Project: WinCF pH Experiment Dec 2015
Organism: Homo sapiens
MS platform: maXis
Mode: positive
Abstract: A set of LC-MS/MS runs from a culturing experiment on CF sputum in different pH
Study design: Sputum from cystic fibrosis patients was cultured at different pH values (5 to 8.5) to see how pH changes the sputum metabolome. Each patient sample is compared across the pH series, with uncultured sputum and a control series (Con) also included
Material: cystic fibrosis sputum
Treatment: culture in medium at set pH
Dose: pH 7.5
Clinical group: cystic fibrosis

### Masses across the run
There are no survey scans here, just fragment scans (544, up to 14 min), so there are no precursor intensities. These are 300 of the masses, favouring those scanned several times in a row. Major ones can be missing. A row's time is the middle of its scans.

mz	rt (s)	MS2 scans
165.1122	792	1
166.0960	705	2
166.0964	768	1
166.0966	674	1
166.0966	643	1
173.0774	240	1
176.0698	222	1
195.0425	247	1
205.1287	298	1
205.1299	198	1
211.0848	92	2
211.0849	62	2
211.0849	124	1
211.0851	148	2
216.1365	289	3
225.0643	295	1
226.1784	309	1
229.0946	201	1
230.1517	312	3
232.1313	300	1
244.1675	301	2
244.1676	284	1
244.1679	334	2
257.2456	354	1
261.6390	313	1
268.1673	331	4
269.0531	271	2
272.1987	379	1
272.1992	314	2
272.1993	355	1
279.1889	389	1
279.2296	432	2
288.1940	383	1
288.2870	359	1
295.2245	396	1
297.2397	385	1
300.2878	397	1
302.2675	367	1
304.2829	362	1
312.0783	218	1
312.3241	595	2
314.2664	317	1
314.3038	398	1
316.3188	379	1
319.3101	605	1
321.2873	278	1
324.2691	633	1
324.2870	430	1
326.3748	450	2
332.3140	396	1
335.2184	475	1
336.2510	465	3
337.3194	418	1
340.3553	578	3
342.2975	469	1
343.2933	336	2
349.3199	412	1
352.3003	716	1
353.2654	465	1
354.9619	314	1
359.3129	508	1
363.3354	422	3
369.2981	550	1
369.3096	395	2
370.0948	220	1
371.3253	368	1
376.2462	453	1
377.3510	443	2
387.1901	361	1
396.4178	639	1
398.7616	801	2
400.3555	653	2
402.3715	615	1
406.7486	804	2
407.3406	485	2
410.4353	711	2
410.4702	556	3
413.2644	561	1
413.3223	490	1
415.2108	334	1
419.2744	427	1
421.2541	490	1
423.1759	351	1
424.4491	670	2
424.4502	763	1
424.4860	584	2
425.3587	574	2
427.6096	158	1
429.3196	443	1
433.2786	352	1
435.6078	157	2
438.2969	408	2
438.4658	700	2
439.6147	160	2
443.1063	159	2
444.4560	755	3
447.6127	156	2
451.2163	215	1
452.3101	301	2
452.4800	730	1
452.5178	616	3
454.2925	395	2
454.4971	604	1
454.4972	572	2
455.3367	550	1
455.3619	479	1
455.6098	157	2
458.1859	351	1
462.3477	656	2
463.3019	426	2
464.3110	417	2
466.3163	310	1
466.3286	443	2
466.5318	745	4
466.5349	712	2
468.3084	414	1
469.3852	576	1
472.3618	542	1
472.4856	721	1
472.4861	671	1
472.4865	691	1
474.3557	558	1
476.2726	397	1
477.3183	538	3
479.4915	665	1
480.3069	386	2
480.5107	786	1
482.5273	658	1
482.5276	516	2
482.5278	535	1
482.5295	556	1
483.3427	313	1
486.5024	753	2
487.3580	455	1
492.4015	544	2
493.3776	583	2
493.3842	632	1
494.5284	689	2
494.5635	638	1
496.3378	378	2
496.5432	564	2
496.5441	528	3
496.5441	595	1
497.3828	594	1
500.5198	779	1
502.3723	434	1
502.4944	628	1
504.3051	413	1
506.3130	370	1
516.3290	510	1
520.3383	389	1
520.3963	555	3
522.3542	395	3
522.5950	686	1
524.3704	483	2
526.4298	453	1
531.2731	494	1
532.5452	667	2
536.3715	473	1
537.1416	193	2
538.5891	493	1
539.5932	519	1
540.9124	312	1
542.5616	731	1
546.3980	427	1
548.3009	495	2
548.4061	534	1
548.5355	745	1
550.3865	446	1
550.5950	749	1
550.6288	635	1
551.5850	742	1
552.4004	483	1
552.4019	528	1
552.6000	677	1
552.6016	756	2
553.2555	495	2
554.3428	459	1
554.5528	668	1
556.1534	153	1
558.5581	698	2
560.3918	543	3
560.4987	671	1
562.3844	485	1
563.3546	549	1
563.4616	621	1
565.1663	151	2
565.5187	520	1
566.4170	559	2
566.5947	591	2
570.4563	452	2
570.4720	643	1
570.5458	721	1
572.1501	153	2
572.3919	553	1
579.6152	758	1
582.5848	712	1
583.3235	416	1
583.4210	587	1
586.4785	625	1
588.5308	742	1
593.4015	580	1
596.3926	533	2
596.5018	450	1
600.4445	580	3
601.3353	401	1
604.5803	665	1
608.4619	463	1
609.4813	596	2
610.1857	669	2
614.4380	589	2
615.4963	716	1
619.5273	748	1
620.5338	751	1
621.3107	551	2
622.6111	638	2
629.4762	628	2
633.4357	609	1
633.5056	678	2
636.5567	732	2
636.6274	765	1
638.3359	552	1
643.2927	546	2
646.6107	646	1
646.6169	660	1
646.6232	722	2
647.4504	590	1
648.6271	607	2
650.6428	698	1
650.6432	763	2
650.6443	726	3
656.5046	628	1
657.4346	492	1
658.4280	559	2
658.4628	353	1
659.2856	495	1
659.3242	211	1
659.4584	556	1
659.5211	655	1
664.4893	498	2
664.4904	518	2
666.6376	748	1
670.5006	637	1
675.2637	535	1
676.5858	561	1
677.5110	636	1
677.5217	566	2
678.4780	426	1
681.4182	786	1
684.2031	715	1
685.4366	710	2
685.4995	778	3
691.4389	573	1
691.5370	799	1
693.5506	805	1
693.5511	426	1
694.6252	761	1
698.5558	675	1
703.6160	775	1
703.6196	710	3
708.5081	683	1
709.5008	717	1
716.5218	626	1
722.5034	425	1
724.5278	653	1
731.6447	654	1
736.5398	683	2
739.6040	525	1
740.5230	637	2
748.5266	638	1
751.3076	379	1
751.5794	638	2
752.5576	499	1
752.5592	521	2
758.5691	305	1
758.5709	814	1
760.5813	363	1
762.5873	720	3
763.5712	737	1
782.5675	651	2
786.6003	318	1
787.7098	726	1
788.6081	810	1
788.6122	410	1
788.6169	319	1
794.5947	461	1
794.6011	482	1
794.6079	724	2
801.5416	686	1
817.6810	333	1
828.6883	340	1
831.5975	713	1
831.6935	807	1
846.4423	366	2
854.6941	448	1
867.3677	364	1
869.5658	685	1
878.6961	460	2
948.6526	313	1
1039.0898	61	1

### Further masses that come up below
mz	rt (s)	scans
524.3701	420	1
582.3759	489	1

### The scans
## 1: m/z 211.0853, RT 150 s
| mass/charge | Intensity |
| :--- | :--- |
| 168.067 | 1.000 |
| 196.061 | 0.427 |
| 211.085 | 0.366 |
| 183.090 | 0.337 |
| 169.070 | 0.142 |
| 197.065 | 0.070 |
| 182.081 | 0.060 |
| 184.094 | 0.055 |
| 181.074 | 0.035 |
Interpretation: Pyocyanin, C13H10N2O, [M+H]+, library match (level 2). SMILES Cn1c2cccc(=O)c-2nc2ccccc21.
Fragment ions:
  168.067 C11H8N2+•
  181.074 C12H9N2+ (CH2O lost)
  183.090 C12H11N2+ (CO lost)
  196.061 C12H8N2O+•
  211.085 C13H11N2O+ precursor

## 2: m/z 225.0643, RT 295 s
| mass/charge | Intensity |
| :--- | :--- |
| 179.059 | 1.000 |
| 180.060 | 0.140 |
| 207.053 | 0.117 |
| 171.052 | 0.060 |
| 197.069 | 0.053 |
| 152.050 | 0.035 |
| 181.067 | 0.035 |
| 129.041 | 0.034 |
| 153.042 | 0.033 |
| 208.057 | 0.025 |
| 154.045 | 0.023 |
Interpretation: Putatively phenazine-1-carboxylic acid (C13H8N2O2, [M+H]+): O=C(O)c1cccc2nc3ccccc3nc12.
Fragment ions:
  152.050 C11H6N+ (C2H3NO2 lost)
  179.059 C12H7N2+ (CH2O2 lost)
  197.069 C12H9N2O+ (CO lost)
  207.053 C13H7N2O+ (H2O lost)

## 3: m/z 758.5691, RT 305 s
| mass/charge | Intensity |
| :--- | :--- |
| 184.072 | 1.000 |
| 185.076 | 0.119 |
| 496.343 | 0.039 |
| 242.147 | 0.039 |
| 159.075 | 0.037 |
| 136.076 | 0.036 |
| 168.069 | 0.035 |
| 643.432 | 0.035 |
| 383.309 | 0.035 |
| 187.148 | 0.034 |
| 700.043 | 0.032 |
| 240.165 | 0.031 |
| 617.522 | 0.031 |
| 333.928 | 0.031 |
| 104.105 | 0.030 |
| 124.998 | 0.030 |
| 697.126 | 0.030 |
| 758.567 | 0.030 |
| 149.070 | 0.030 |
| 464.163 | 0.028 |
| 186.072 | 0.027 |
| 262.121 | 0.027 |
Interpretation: phosphatidylcholine; PC 34:2; C42H80NO8P; [M+H]+.
Fragment ions:
  184.072 C5H15NO4P+
  758.567 C42H81NO8P+ precursor

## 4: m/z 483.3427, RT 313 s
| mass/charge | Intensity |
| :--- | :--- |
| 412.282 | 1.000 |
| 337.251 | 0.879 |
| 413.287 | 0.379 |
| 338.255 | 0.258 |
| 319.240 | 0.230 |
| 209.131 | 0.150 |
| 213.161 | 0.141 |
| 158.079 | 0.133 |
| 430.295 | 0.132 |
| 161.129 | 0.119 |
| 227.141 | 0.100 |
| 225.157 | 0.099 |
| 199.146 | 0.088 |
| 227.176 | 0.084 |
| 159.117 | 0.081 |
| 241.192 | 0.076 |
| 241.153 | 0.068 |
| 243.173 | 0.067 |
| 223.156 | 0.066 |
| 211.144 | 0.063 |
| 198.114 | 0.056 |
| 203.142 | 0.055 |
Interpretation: Level 3: C26H43NO6 | [M+NH4]+ | glycocholic acid or isomer | CC(CCC(=O)NCC(=O)O)C1CCC2C3C(O)CC4CC(O)CCC4(C)C3CC(O)C12C.
Fragment ions:
  159.117 C12H15+
  161.129 C7H17N2O2+
  209.131 C16H17+
  211.144 C11H19N2O2+
  227.141 C16H19O+
  241.192 C13H25N2O2+
  243.173 C17H23O+
  319.240 C24H31+
  337.251 C24H33O+
  412.282 C26H38NO3+
  430.295 C26H40NO4+ (2 H2O + NH3 lost)

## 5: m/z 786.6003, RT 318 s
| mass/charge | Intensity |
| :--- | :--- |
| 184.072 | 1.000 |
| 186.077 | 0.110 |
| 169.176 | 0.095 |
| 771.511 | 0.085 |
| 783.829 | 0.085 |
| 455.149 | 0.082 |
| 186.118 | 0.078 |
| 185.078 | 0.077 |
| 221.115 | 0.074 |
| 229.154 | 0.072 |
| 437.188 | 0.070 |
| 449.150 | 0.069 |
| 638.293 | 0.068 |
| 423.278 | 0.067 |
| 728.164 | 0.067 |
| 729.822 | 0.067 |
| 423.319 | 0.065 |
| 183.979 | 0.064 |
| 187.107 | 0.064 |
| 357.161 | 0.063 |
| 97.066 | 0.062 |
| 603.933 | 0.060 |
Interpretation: Lipid: PC 36:2 (C44H84NO8P, [M+H]+). Sum composition; the individual chains are not resolved.
Fragment ions:
  184.072 C5H15NO4P+
  221.115 C13H17O3+
  423.319 C22H48O5P+

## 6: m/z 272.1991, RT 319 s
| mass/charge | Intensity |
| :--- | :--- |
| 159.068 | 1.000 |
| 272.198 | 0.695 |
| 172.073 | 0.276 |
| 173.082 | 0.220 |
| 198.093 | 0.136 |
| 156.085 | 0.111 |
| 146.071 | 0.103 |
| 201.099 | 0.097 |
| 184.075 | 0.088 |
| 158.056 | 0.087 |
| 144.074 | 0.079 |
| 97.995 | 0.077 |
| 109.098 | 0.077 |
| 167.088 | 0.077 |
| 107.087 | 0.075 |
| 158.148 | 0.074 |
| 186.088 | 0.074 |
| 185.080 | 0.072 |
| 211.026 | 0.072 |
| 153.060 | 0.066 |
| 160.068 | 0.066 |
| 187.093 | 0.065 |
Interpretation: Likely 2-Nonylquinolin-4(1h)-One, CCCCCCCCCc1cc(=O)c2ccccc2[nH]1 or a close isomer (C18H25NO, [M+H]+).
Fragment ions:
  146.071 C10H10O+•
  159.068 C10H9NO+•
  173.082 C11H11NO+•
  272.198 C18H26NO+ precursor
Structure candidates for C18H25NO [M+H]+, most likely first:
  2-Nonylquinolin-4(1h)-One, CCCCCCCCCc1cc(=O)c2ccccc2[nH]1 (43%)
  none of these (57%)

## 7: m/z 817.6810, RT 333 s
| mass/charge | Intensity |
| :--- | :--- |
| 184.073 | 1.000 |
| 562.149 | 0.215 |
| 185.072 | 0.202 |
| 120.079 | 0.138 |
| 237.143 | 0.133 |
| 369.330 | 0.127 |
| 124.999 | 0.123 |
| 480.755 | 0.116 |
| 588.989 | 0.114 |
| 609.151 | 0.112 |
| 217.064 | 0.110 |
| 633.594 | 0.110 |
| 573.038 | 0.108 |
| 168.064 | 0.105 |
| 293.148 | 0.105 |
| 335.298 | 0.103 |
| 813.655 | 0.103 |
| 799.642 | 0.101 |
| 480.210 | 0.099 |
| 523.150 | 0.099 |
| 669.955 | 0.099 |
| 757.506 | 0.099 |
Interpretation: Likely the lipid PC O-38:2 (C46H90NO7P, [M+NH4]+). A better scan would help confirm this.
Fragment ions:
  124.999 C2H6O4P+
  168.064 C8H10NO3+
  184.073 C5H15NO4P+

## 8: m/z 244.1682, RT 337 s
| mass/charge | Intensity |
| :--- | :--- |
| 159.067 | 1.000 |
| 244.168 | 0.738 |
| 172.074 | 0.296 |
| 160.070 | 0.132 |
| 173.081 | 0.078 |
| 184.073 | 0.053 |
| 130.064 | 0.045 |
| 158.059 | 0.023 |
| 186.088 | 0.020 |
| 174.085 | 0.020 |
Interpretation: Best structure, with high confidence: HHQ, CCCCCCCc1cc(=O)c2ccccc2[nH]1 (C16H21NO, [M+H]+).
Fragment ions:
  130.064 C9H8N+
  159.067 C10H9NO+•
  172.074 C11H10NO+ (C5H12 lost)
  244.168 C16H22NO+ precursor
Structure candidates for C16H21NO [M+H]+, most likely first:
  HHQ, CCCCCCCc1cc(=O)c2ccccc2[nH]1 (99%)
  none of these (1%)

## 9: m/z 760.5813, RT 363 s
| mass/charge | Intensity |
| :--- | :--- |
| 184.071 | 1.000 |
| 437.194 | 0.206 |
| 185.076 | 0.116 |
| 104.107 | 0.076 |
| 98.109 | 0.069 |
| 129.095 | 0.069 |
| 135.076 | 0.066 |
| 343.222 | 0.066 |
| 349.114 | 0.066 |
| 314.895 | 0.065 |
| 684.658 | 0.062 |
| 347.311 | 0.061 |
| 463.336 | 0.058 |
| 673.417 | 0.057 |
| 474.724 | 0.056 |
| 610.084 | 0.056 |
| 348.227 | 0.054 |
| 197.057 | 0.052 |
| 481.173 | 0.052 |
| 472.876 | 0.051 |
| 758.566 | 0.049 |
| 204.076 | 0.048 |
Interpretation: phosphatidylcholine; PC 34:1; C42H82NO8P; [M+H]+.
Fragment ions:
  104.107 C5H14NO+
  197.057 C6H14O5P+
  204.076 C8H15NO3P+
  343.222 C15H36O6P+
  348.227 C17H35NO4P+

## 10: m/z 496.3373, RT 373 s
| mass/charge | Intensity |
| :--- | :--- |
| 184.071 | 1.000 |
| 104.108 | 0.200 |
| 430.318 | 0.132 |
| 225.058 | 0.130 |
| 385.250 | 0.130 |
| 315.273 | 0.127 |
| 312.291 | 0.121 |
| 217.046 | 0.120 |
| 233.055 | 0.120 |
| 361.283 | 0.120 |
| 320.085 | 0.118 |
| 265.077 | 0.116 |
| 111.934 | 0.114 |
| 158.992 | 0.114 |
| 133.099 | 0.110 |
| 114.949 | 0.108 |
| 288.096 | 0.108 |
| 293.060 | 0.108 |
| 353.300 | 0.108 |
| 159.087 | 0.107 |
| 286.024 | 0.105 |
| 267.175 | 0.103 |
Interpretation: Fragments are those of a lysophosphatidylcholine. Mass fits LPC 16:0, C24H50NO7P, as [M+H]+. Branching and the place of the chain on the backbone are not determined.
Fragment ions:
  217.046 C5H14O7P+
  233.055 C9H14O5P+
  267.175 C19H23O+
  312.291 C19H38NO2+
  361.283 C20H42O3P+
  385.250 C21H38O4P+

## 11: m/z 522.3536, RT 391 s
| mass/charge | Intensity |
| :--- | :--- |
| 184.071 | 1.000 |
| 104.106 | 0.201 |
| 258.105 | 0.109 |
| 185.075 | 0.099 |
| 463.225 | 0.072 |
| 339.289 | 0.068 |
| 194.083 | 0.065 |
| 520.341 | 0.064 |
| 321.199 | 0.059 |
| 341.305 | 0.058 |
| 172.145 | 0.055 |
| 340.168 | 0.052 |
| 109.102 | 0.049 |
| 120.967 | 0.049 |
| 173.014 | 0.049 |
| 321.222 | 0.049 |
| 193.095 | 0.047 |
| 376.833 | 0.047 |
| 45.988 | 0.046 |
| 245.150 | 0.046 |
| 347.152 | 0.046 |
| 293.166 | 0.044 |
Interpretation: Fragments are those of a lysophosphatidylcholine. Mass fits LPC 18:1, C26H52NO7P, as [M+H]+.
Fragment ions:
  104.106 C5H14NO+
  120.967 C2H2O4P+
  339.289 C21H39O3+
  341.305 C21H41O3+

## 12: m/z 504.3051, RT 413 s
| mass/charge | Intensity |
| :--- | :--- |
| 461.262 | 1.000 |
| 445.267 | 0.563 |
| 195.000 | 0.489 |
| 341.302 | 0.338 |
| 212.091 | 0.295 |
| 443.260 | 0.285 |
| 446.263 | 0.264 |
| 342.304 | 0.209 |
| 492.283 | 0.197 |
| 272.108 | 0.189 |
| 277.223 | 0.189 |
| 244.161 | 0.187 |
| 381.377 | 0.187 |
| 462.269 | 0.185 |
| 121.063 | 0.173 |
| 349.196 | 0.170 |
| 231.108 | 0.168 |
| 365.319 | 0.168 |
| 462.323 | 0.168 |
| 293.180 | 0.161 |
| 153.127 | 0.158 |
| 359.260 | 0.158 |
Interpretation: A weak lead: LPE 18:0, C23H48NO7P, [M+Na]+. A better scan would help confirm this.
Fragment ions:
  121.063 C6H10NaO+
  153.127 C10H17O+
  212.091 C10H14NO4+
  341.302 C21H41O3+
  461.262 C21H43NaO7P+ (C2H5N lost)

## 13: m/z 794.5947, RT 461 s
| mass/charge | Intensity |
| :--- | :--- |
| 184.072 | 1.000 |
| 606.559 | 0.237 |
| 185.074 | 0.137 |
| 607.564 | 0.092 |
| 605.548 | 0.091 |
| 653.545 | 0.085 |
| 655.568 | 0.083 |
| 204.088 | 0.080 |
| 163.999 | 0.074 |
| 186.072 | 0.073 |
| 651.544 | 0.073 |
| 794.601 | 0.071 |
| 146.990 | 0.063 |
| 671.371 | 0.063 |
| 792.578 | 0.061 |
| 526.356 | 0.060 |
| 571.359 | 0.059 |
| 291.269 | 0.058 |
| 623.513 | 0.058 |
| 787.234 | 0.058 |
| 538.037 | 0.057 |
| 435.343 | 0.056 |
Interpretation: A weak lead: PC O-38:5, C46H84NO7P, [M+H]+. A better scan would help confirm this.
Fragment ions:
  184.072 C5H15NO4P+
  435.343 C27H47O4+
  605.548 C39H73O4+
  623.513 C38H72O4P+
  651.544 C40H76O4P+
  655.568 C43H75O4+
  794.601 C46H85NO7P+ precursor

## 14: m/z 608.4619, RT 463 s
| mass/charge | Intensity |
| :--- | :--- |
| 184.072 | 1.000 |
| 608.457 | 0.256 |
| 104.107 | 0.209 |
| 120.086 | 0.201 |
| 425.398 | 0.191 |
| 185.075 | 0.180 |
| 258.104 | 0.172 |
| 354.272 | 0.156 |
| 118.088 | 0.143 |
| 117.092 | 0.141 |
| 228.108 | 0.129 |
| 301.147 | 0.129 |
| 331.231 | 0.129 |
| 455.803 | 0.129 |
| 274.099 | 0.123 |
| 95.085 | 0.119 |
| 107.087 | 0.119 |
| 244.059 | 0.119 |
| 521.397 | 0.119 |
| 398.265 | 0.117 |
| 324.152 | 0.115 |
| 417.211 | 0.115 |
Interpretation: lysophosphatidylcholine; LPC 24:0; C32H66NO7P; [M+H]+.
Fragment ions:
  95.085 C7H11+
  104.107 C5H14NO+
  184.072 C5H15NO4P+
  398.265 C18H41NO6P+
  425.398 C27H53O3+
  608.457 C32H67NO7P+ precursor

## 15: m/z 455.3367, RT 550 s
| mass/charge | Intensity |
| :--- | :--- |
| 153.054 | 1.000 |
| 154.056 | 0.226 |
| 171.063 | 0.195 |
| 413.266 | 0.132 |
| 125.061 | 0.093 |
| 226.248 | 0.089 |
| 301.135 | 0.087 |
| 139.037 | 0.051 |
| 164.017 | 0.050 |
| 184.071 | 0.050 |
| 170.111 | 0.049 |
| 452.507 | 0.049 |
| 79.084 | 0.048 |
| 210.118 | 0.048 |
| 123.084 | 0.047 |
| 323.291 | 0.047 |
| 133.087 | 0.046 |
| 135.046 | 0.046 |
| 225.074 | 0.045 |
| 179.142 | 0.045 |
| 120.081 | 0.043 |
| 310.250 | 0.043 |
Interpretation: [M+H-H2O]+ of C27H44N4O3; a weak lead is CN(C)CCNC(=O)C(C)(C)NC(=O)c1cc2c(n(CC3CCCCC3)c1=O)CCCCCC2 or something close to it.
Fragment ions:
  120.081 C8H10N+
  153.054 C6H7N3O2+•
  179.142 C12H19O+
Structure candidates for C27H44N4O3 [M+H-H2O]+, most likely first:
  CN(C)CCNC(=O)C(C)(C)NC(=O)c1cc2c(n(CC3CCCCC3)c1=O)CCCCCC2 (18%)
  none of these (82%)

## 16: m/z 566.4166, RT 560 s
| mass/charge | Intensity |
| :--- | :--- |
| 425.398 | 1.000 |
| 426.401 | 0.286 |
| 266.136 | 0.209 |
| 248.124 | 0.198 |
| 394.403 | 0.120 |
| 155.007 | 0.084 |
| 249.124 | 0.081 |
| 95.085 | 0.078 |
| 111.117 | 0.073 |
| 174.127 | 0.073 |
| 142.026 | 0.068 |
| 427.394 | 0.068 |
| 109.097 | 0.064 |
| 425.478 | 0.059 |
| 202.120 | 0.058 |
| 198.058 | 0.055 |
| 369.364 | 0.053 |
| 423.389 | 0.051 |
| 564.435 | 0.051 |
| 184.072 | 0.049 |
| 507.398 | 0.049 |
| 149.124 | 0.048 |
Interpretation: Lipid: LPE 24:0 (C29H60NO7P, [M+H]+).
Fragment ions:
  95.085 C7H11+
  111.117 C8H15+
  142.026 C2H9NO4P+
  174.127 C12H16N+
  249.124 C11H22O4P+
  266.136 C14H20NO4+
  394.403 C26H52NO+
  425.398 C27H53O3+

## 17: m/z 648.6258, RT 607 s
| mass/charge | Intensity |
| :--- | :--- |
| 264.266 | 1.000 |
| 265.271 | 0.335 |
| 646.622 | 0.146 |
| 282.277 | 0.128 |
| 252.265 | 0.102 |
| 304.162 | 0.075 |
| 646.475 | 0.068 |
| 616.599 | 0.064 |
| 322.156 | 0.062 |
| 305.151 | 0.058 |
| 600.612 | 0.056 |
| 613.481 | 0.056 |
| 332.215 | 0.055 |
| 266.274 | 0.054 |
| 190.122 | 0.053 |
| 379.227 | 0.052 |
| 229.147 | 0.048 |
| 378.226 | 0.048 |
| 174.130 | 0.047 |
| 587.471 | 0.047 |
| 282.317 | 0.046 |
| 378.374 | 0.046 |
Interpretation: Lipid: Cer 18:1;O2/24:1 (C42H81NO3, [M+H]+).
Fragment ions:
  190.122 C12H16NO+
  264.266 C18H34N+
  282.277 C18H36NO+
  378.374 C25H48NO+
  616.599 C41H78NO2+ (CH4O lost)

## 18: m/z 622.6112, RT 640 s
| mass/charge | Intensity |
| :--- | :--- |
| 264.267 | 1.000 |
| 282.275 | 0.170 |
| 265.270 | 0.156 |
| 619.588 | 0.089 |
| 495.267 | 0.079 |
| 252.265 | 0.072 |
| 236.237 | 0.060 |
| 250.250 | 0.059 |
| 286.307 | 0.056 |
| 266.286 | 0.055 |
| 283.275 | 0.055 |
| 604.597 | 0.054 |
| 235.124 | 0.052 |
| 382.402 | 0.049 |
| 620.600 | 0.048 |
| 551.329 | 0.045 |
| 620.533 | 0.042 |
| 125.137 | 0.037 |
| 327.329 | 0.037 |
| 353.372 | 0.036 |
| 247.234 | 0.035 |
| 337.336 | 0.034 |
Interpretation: Fragments are those of a ceramide. Mass fits Cer 18:1;O2/22:0, C40H79NO3, as [M+H]+.
Fragment ions:
  236.237 C16H30N+
  264.267 C18H34N+
  382.402 C25H52NO+
  604.597 C40H78NO2+ (H2O lost)

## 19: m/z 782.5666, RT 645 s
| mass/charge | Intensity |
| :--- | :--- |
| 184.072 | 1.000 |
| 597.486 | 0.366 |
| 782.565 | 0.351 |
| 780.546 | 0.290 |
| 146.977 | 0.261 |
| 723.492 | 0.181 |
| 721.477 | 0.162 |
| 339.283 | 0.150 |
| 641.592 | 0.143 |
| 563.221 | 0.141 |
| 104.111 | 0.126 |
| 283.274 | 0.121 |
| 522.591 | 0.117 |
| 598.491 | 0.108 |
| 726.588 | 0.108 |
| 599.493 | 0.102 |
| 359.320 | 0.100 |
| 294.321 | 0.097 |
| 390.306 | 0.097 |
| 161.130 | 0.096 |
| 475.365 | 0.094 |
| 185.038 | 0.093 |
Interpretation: Likely the lipid PC 36:4 (C44H80NO8P, [M+H]+).

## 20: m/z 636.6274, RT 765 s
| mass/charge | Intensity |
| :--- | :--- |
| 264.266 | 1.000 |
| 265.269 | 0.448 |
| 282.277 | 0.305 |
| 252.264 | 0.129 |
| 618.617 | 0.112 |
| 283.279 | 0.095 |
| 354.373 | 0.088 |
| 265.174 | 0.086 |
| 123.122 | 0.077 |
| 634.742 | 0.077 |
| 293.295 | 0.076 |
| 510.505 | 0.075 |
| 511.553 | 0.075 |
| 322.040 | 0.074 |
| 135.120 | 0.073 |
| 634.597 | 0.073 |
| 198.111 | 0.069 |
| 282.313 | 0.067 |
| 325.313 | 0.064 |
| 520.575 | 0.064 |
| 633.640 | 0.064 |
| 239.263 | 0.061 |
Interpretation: [M+H]+ of Cer 18:1;O2/23:0, C41H81NO3 (rule-based lipid annotation).
Fragment ions:
  264.266 C18H34N+
  282.277 C18H36NO+
  282.313 C19H40N+
  354.373 C23H48NO+
  618.617 C41H80NO2+ (H2O lost)

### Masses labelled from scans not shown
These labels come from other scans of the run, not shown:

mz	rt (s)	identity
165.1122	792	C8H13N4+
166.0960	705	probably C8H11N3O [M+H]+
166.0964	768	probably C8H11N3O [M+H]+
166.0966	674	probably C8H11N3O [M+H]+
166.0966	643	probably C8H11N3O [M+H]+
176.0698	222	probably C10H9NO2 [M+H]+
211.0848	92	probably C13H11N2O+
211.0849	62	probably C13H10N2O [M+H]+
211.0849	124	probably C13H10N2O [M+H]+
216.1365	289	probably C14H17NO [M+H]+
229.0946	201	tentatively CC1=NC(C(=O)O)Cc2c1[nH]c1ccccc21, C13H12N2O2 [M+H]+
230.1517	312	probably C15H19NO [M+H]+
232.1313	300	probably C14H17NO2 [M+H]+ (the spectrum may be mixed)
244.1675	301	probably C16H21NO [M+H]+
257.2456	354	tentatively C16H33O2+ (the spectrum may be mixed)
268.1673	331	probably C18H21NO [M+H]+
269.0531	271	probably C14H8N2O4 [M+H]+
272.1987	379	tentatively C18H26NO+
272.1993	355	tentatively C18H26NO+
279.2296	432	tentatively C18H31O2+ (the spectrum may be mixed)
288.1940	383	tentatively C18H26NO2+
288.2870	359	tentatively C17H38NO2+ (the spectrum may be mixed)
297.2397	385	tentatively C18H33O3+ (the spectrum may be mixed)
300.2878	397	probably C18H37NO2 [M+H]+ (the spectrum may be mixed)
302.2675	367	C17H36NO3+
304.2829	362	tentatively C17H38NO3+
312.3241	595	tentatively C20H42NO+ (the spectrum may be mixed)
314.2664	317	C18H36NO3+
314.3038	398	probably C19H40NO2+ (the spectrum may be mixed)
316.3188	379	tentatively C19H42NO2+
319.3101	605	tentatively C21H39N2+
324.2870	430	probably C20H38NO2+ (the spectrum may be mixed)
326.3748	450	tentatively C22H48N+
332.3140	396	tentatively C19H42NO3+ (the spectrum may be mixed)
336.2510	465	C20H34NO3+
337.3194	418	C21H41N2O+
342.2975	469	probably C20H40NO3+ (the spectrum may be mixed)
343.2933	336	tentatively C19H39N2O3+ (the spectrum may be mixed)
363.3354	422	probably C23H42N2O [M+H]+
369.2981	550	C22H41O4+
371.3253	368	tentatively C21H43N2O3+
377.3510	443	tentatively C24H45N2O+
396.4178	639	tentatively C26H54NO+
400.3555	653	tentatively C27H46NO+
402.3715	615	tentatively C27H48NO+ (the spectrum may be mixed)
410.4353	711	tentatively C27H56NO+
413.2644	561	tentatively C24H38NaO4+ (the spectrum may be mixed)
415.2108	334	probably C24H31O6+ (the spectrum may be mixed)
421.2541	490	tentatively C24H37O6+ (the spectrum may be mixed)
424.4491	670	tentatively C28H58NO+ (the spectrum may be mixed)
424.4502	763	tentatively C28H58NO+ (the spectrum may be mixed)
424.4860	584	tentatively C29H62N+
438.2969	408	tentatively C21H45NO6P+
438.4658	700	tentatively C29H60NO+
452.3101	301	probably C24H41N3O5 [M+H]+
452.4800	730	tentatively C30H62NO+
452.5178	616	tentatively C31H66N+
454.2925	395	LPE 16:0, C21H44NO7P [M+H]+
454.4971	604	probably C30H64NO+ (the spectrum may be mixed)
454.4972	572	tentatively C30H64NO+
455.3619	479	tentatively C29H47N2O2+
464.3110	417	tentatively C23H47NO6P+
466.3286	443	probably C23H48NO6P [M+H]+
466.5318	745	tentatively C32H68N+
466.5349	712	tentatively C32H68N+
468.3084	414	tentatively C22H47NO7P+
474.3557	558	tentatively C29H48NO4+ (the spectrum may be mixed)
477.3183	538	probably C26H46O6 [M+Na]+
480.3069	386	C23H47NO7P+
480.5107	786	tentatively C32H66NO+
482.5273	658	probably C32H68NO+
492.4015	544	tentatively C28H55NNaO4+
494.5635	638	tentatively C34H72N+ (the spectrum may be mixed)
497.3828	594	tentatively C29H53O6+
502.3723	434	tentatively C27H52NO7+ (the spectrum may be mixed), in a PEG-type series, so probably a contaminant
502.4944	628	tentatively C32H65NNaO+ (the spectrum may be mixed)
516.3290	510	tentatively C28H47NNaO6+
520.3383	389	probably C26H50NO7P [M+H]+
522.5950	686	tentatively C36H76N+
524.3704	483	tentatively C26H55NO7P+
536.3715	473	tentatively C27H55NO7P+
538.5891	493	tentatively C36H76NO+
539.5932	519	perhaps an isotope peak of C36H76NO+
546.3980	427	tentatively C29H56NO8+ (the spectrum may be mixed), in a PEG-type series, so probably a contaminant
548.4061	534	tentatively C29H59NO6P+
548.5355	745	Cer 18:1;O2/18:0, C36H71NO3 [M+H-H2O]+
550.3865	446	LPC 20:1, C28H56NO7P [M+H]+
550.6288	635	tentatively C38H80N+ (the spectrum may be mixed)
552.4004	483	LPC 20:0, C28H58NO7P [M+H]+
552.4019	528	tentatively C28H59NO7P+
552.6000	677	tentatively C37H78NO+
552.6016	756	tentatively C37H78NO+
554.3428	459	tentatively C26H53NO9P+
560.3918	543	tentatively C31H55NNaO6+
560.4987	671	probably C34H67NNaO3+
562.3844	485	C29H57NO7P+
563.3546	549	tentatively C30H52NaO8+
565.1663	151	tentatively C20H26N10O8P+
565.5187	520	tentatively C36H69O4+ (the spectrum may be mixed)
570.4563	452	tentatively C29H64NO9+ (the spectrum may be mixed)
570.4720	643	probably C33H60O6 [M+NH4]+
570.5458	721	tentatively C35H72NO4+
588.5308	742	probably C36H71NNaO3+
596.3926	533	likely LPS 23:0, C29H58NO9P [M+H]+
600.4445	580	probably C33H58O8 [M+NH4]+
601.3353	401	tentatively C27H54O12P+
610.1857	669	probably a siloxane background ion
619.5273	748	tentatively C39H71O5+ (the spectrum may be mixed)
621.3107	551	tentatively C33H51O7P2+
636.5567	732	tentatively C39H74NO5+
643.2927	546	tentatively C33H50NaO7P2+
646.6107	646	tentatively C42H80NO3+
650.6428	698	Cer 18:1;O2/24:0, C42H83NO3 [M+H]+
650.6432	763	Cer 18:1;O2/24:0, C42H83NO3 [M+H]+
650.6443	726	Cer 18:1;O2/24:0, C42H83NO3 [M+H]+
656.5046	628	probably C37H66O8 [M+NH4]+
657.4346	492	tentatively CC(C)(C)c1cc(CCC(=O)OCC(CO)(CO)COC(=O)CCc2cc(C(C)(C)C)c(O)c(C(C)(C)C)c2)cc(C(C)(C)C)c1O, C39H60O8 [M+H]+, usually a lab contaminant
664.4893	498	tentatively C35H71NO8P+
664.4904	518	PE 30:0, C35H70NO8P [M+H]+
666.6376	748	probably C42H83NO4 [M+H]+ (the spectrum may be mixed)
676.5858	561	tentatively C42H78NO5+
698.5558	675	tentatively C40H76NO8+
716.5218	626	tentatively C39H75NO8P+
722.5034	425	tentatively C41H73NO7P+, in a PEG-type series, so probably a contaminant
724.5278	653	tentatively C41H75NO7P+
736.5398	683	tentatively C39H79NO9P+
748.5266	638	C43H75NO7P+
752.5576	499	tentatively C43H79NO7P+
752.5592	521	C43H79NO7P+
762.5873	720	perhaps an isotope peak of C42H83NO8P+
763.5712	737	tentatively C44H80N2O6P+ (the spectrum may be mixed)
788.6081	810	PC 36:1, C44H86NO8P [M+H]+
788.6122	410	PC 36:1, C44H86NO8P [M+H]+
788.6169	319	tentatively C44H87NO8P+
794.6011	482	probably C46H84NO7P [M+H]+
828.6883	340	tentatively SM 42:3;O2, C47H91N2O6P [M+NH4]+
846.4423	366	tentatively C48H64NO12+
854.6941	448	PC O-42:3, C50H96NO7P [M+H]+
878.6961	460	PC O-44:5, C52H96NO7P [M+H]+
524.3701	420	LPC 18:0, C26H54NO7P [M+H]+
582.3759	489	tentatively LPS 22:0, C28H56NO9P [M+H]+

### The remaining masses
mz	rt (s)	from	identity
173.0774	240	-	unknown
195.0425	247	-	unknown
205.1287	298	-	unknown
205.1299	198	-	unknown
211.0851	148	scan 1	putatively Pyocyanin, C13H10N2O [M+H]+
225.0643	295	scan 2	putatively phenazine-1-carboxylic acid, C13H8N2O2 [M+H]+
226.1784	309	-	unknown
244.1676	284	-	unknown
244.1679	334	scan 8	HHQ, C16H21NO [M+H]+
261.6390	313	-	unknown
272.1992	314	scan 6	likely 2-Nonylquinolin-4(1h)-One or an isomer, C18H25NO [M+H]+
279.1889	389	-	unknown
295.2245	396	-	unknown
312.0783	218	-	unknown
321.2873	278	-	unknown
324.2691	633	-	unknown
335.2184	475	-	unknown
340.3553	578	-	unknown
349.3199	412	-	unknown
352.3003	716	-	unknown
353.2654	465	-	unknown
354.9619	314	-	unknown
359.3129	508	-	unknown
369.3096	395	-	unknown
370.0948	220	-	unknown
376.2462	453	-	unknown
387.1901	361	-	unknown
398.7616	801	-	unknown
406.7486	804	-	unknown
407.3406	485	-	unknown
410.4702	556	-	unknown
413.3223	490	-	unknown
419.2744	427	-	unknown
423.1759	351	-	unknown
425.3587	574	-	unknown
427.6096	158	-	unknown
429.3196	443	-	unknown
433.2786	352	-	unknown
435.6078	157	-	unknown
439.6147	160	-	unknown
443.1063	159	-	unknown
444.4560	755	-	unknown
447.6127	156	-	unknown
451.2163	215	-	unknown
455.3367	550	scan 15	tentatively CN(C)CCNC(=O)C(C)(C)NC(=O)c1cc2c(n(CC3CCCCC3)c1=O)CCCCCC2 or an isomer, C27H44N4O3 [M+H-H2O]+
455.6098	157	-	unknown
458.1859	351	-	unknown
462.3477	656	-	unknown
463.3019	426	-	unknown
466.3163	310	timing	probably [M+H]+ of the molecule that gives 483.3427 (tentatively glycocholic acid or an isomer)
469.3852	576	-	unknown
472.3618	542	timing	probably [M+NH4]+ of the molecule that gives 477.3183 (C26H46O6)
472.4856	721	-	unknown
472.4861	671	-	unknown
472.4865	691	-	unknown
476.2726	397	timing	probably [M+Na]+ of the molecule that gives 454.2925 (LPE 16:0)
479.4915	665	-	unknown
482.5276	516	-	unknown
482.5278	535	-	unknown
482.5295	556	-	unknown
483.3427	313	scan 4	tentatively glycocholic acid or an isomer, C26H43NO6 [M+NH4]+
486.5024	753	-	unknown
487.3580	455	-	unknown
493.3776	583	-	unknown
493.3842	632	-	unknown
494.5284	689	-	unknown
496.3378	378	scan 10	LPC 16:0, C24H50NO7P [M+H]+
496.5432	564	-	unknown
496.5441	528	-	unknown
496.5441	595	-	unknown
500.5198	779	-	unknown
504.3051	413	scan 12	tentatively LPE 18:0, C23H48NO7P [M+Na]+
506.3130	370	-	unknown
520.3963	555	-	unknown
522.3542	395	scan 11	LPC 18:1, C26H52NO7P [M+H]+
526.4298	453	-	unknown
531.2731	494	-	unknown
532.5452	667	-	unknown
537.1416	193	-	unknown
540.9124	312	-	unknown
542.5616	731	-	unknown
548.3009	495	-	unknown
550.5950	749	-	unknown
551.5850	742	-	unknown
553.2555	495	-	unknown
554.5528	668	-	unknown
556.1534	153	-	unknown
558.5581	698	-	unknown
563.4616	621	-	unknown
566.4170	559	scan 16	LPE 24:0, C29H60NO7P [M+H]+
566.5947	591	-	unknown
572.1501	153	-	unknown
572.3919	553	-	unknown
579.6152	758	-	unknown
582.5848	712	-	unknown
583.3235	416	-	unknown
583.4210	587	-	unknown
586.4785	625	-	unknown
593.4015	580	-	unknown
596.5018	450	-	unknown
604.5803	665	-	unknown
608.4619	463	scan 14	LPC 24:0, C32H66NO7P [M+H]+
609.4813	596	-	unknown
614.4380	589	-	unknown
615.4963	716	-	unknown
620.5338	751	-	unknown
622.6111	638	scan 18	Cer 18:1;O2/22:0, C40H79NO3 [M+H]+
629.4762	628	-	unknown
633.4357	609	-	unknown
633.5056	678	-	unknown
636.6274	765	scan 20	Cer 18:1;O2/23:0, C41H81NO3 [M+H]+
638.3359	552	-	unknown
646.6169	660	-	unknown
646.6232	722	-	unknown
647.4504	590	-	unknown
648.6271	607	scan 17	Cer 18:1;O2/24:1, C42H81NO3 [M+H]+
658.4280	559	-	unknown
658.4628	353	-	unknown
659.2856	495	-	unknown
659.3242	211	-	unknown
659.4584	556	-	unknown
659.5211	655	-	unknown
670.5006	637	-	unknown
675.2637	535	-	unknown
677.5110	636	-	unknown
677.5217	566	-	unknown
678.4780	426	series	probably an ethoxylated polymer, one of a series 44.026 Da apart in neutral mass
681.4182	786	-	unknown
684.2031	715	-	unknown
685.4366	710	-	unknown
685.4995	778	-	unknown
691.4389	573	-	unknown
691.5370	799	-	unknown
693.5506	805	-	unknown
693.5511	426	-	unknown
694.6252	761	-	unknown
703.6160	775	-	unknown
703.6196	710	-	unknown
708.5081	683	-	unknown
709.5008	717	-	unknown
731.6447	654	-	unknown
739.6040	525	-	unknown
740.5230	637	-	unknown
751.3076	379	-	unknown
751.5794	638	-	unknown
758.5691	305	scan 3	PC 34:2, C42H80NO8P [M+H]+
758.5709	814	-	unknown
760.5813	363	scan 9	PC 34:1, C42H82NO8P [M+H]+
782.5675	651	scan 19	likely PC 36:4, C44H80NO8P [M+H]+
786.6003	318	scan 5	PC 36:2, C44H84NO8P [M+H]+
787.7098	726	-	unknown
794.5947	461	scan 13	tentatively PC O-38:5, C46H84NO7P [M+H]+
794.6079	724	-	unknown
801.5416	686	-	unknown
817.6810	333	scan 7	likely PC O-38:2, C46H90NO7P [M+NH4]+
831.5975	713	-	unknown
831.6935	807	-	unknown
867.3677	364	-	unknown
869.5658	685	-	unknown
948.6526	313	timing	probably [2M+NH4]+ of the molecule that gives 483.3427 (tentatively glycocholic acid or an isomer)
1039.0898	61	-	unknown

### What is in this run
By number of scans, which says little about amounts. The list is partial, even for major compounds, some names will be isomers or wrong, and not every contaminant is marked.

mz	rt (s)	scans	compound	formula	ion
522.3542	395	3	LPC 18:1	C26H52NO7P	[M+H]+
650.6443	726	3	Cer 18:1;O2/24:0	C42H83NO3	[M+H]+
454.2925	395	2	LPE 16:0	C21H44NO7P	[M+H]+
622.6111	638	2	Cer 18:1;O2/22:0	C40H79NO3	[M+H]+
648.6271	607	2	Cer 18:1;O2/24:1	C42H81NO3	[M+H]+
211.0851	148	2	putatively Pyocyanin	C13H10N2O	[M+H]+
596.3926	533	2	likely LPS 23:0	C29H58NO9P	[M+H]+
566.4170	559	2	LPE 24:0	C29H60NO7P	[M+H]+
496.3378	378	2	LPC 16:0	C24H50NO7P	[M+H]+
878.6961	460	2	PC O-44:5	C52H96NO7P	[M+H]+
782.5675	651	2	likely PC 36:4	C44H80NO8P	[M+H]+
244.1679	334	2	HHQ	C16H21NO	[M+H]+
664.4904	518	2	PE 30:0	C35H70NO8P	[M+H]+
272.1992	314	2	likely 2-Nonylquinolin-4(1h)-One or an isomer	C18H25NO	[M+H]+
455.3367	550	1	tentatively CN(C)CCNC(=O)C(C)(C)NC(=O)c1cc2c(n(CC3CCCCC3)c1=O)CCCCCC2 or an isomer	C27H44N4O3	[M+H-H2O]+
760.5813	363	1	PC 34:1	C42H82NO8P	[M+H]+
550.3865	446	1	LPC 20:1	C28H56NO7P	[M+H]+
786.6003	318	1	PC 36:2	C44H84NO8P	[M+H]+
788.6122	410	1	PC 36:1	C44H86NO8P	[M+H]+
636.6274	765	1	Cer 18:1;O2/23:0	C41H81NO3	[M+H]+
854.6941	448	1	PC O-42:3	C50H96NO7P	[M+H]+
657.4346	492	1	tentatively CC(C)(C)c1cc(CCC(=O)OCC(CO)(CO)COC(=O)CCc2cc(C(C)(C)C)c(O)c(C(C)(C)C)c2)cc(C(C)(C)C)c1O, usually a lab contaminant	C39H60O8	[M+H]+
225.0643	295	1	putatively phenazine-1-carboxylic acid	C13H8N2O2	[M+H]+
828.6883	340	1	tentatively SM 42:3;O2	C47H91N2O6P	[M+NH4]+
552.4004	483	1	LPC 20:0	C28H58NO7P	[M+H]+
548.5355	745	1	Cer 18:1;O2/18:0	C36H71NO3	[M+H-H2O]+
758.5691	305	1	PC 34:2	C42H80NO8P	[M+H]+
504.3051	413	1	tentatively LPE 18:0	C23H48NO7P	[M+Na]+
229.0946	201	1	tentatively CC1=NC(C(=O)O)Cc2c1[nH]c1ccccc21	C13H12N2O2	[M+H]+
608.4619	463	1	LPC 24:0	C32H66NO7P	[M+H]+
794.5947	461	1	tentatively PC O-38:5	C46H84NO7P	[M+H]+
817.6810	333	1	likely PC O-38:2	C46H90NO7P	[M+NH4]+
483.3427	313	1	tentatively glycocholic acid or an isomer	C26H43NO6	[M+NH4]+
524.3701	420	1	LPC 18:0	C26H54NO7P	[M+H]+
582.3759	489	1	tentatively LPS 22:0	C28H56NO9P	[M+H]+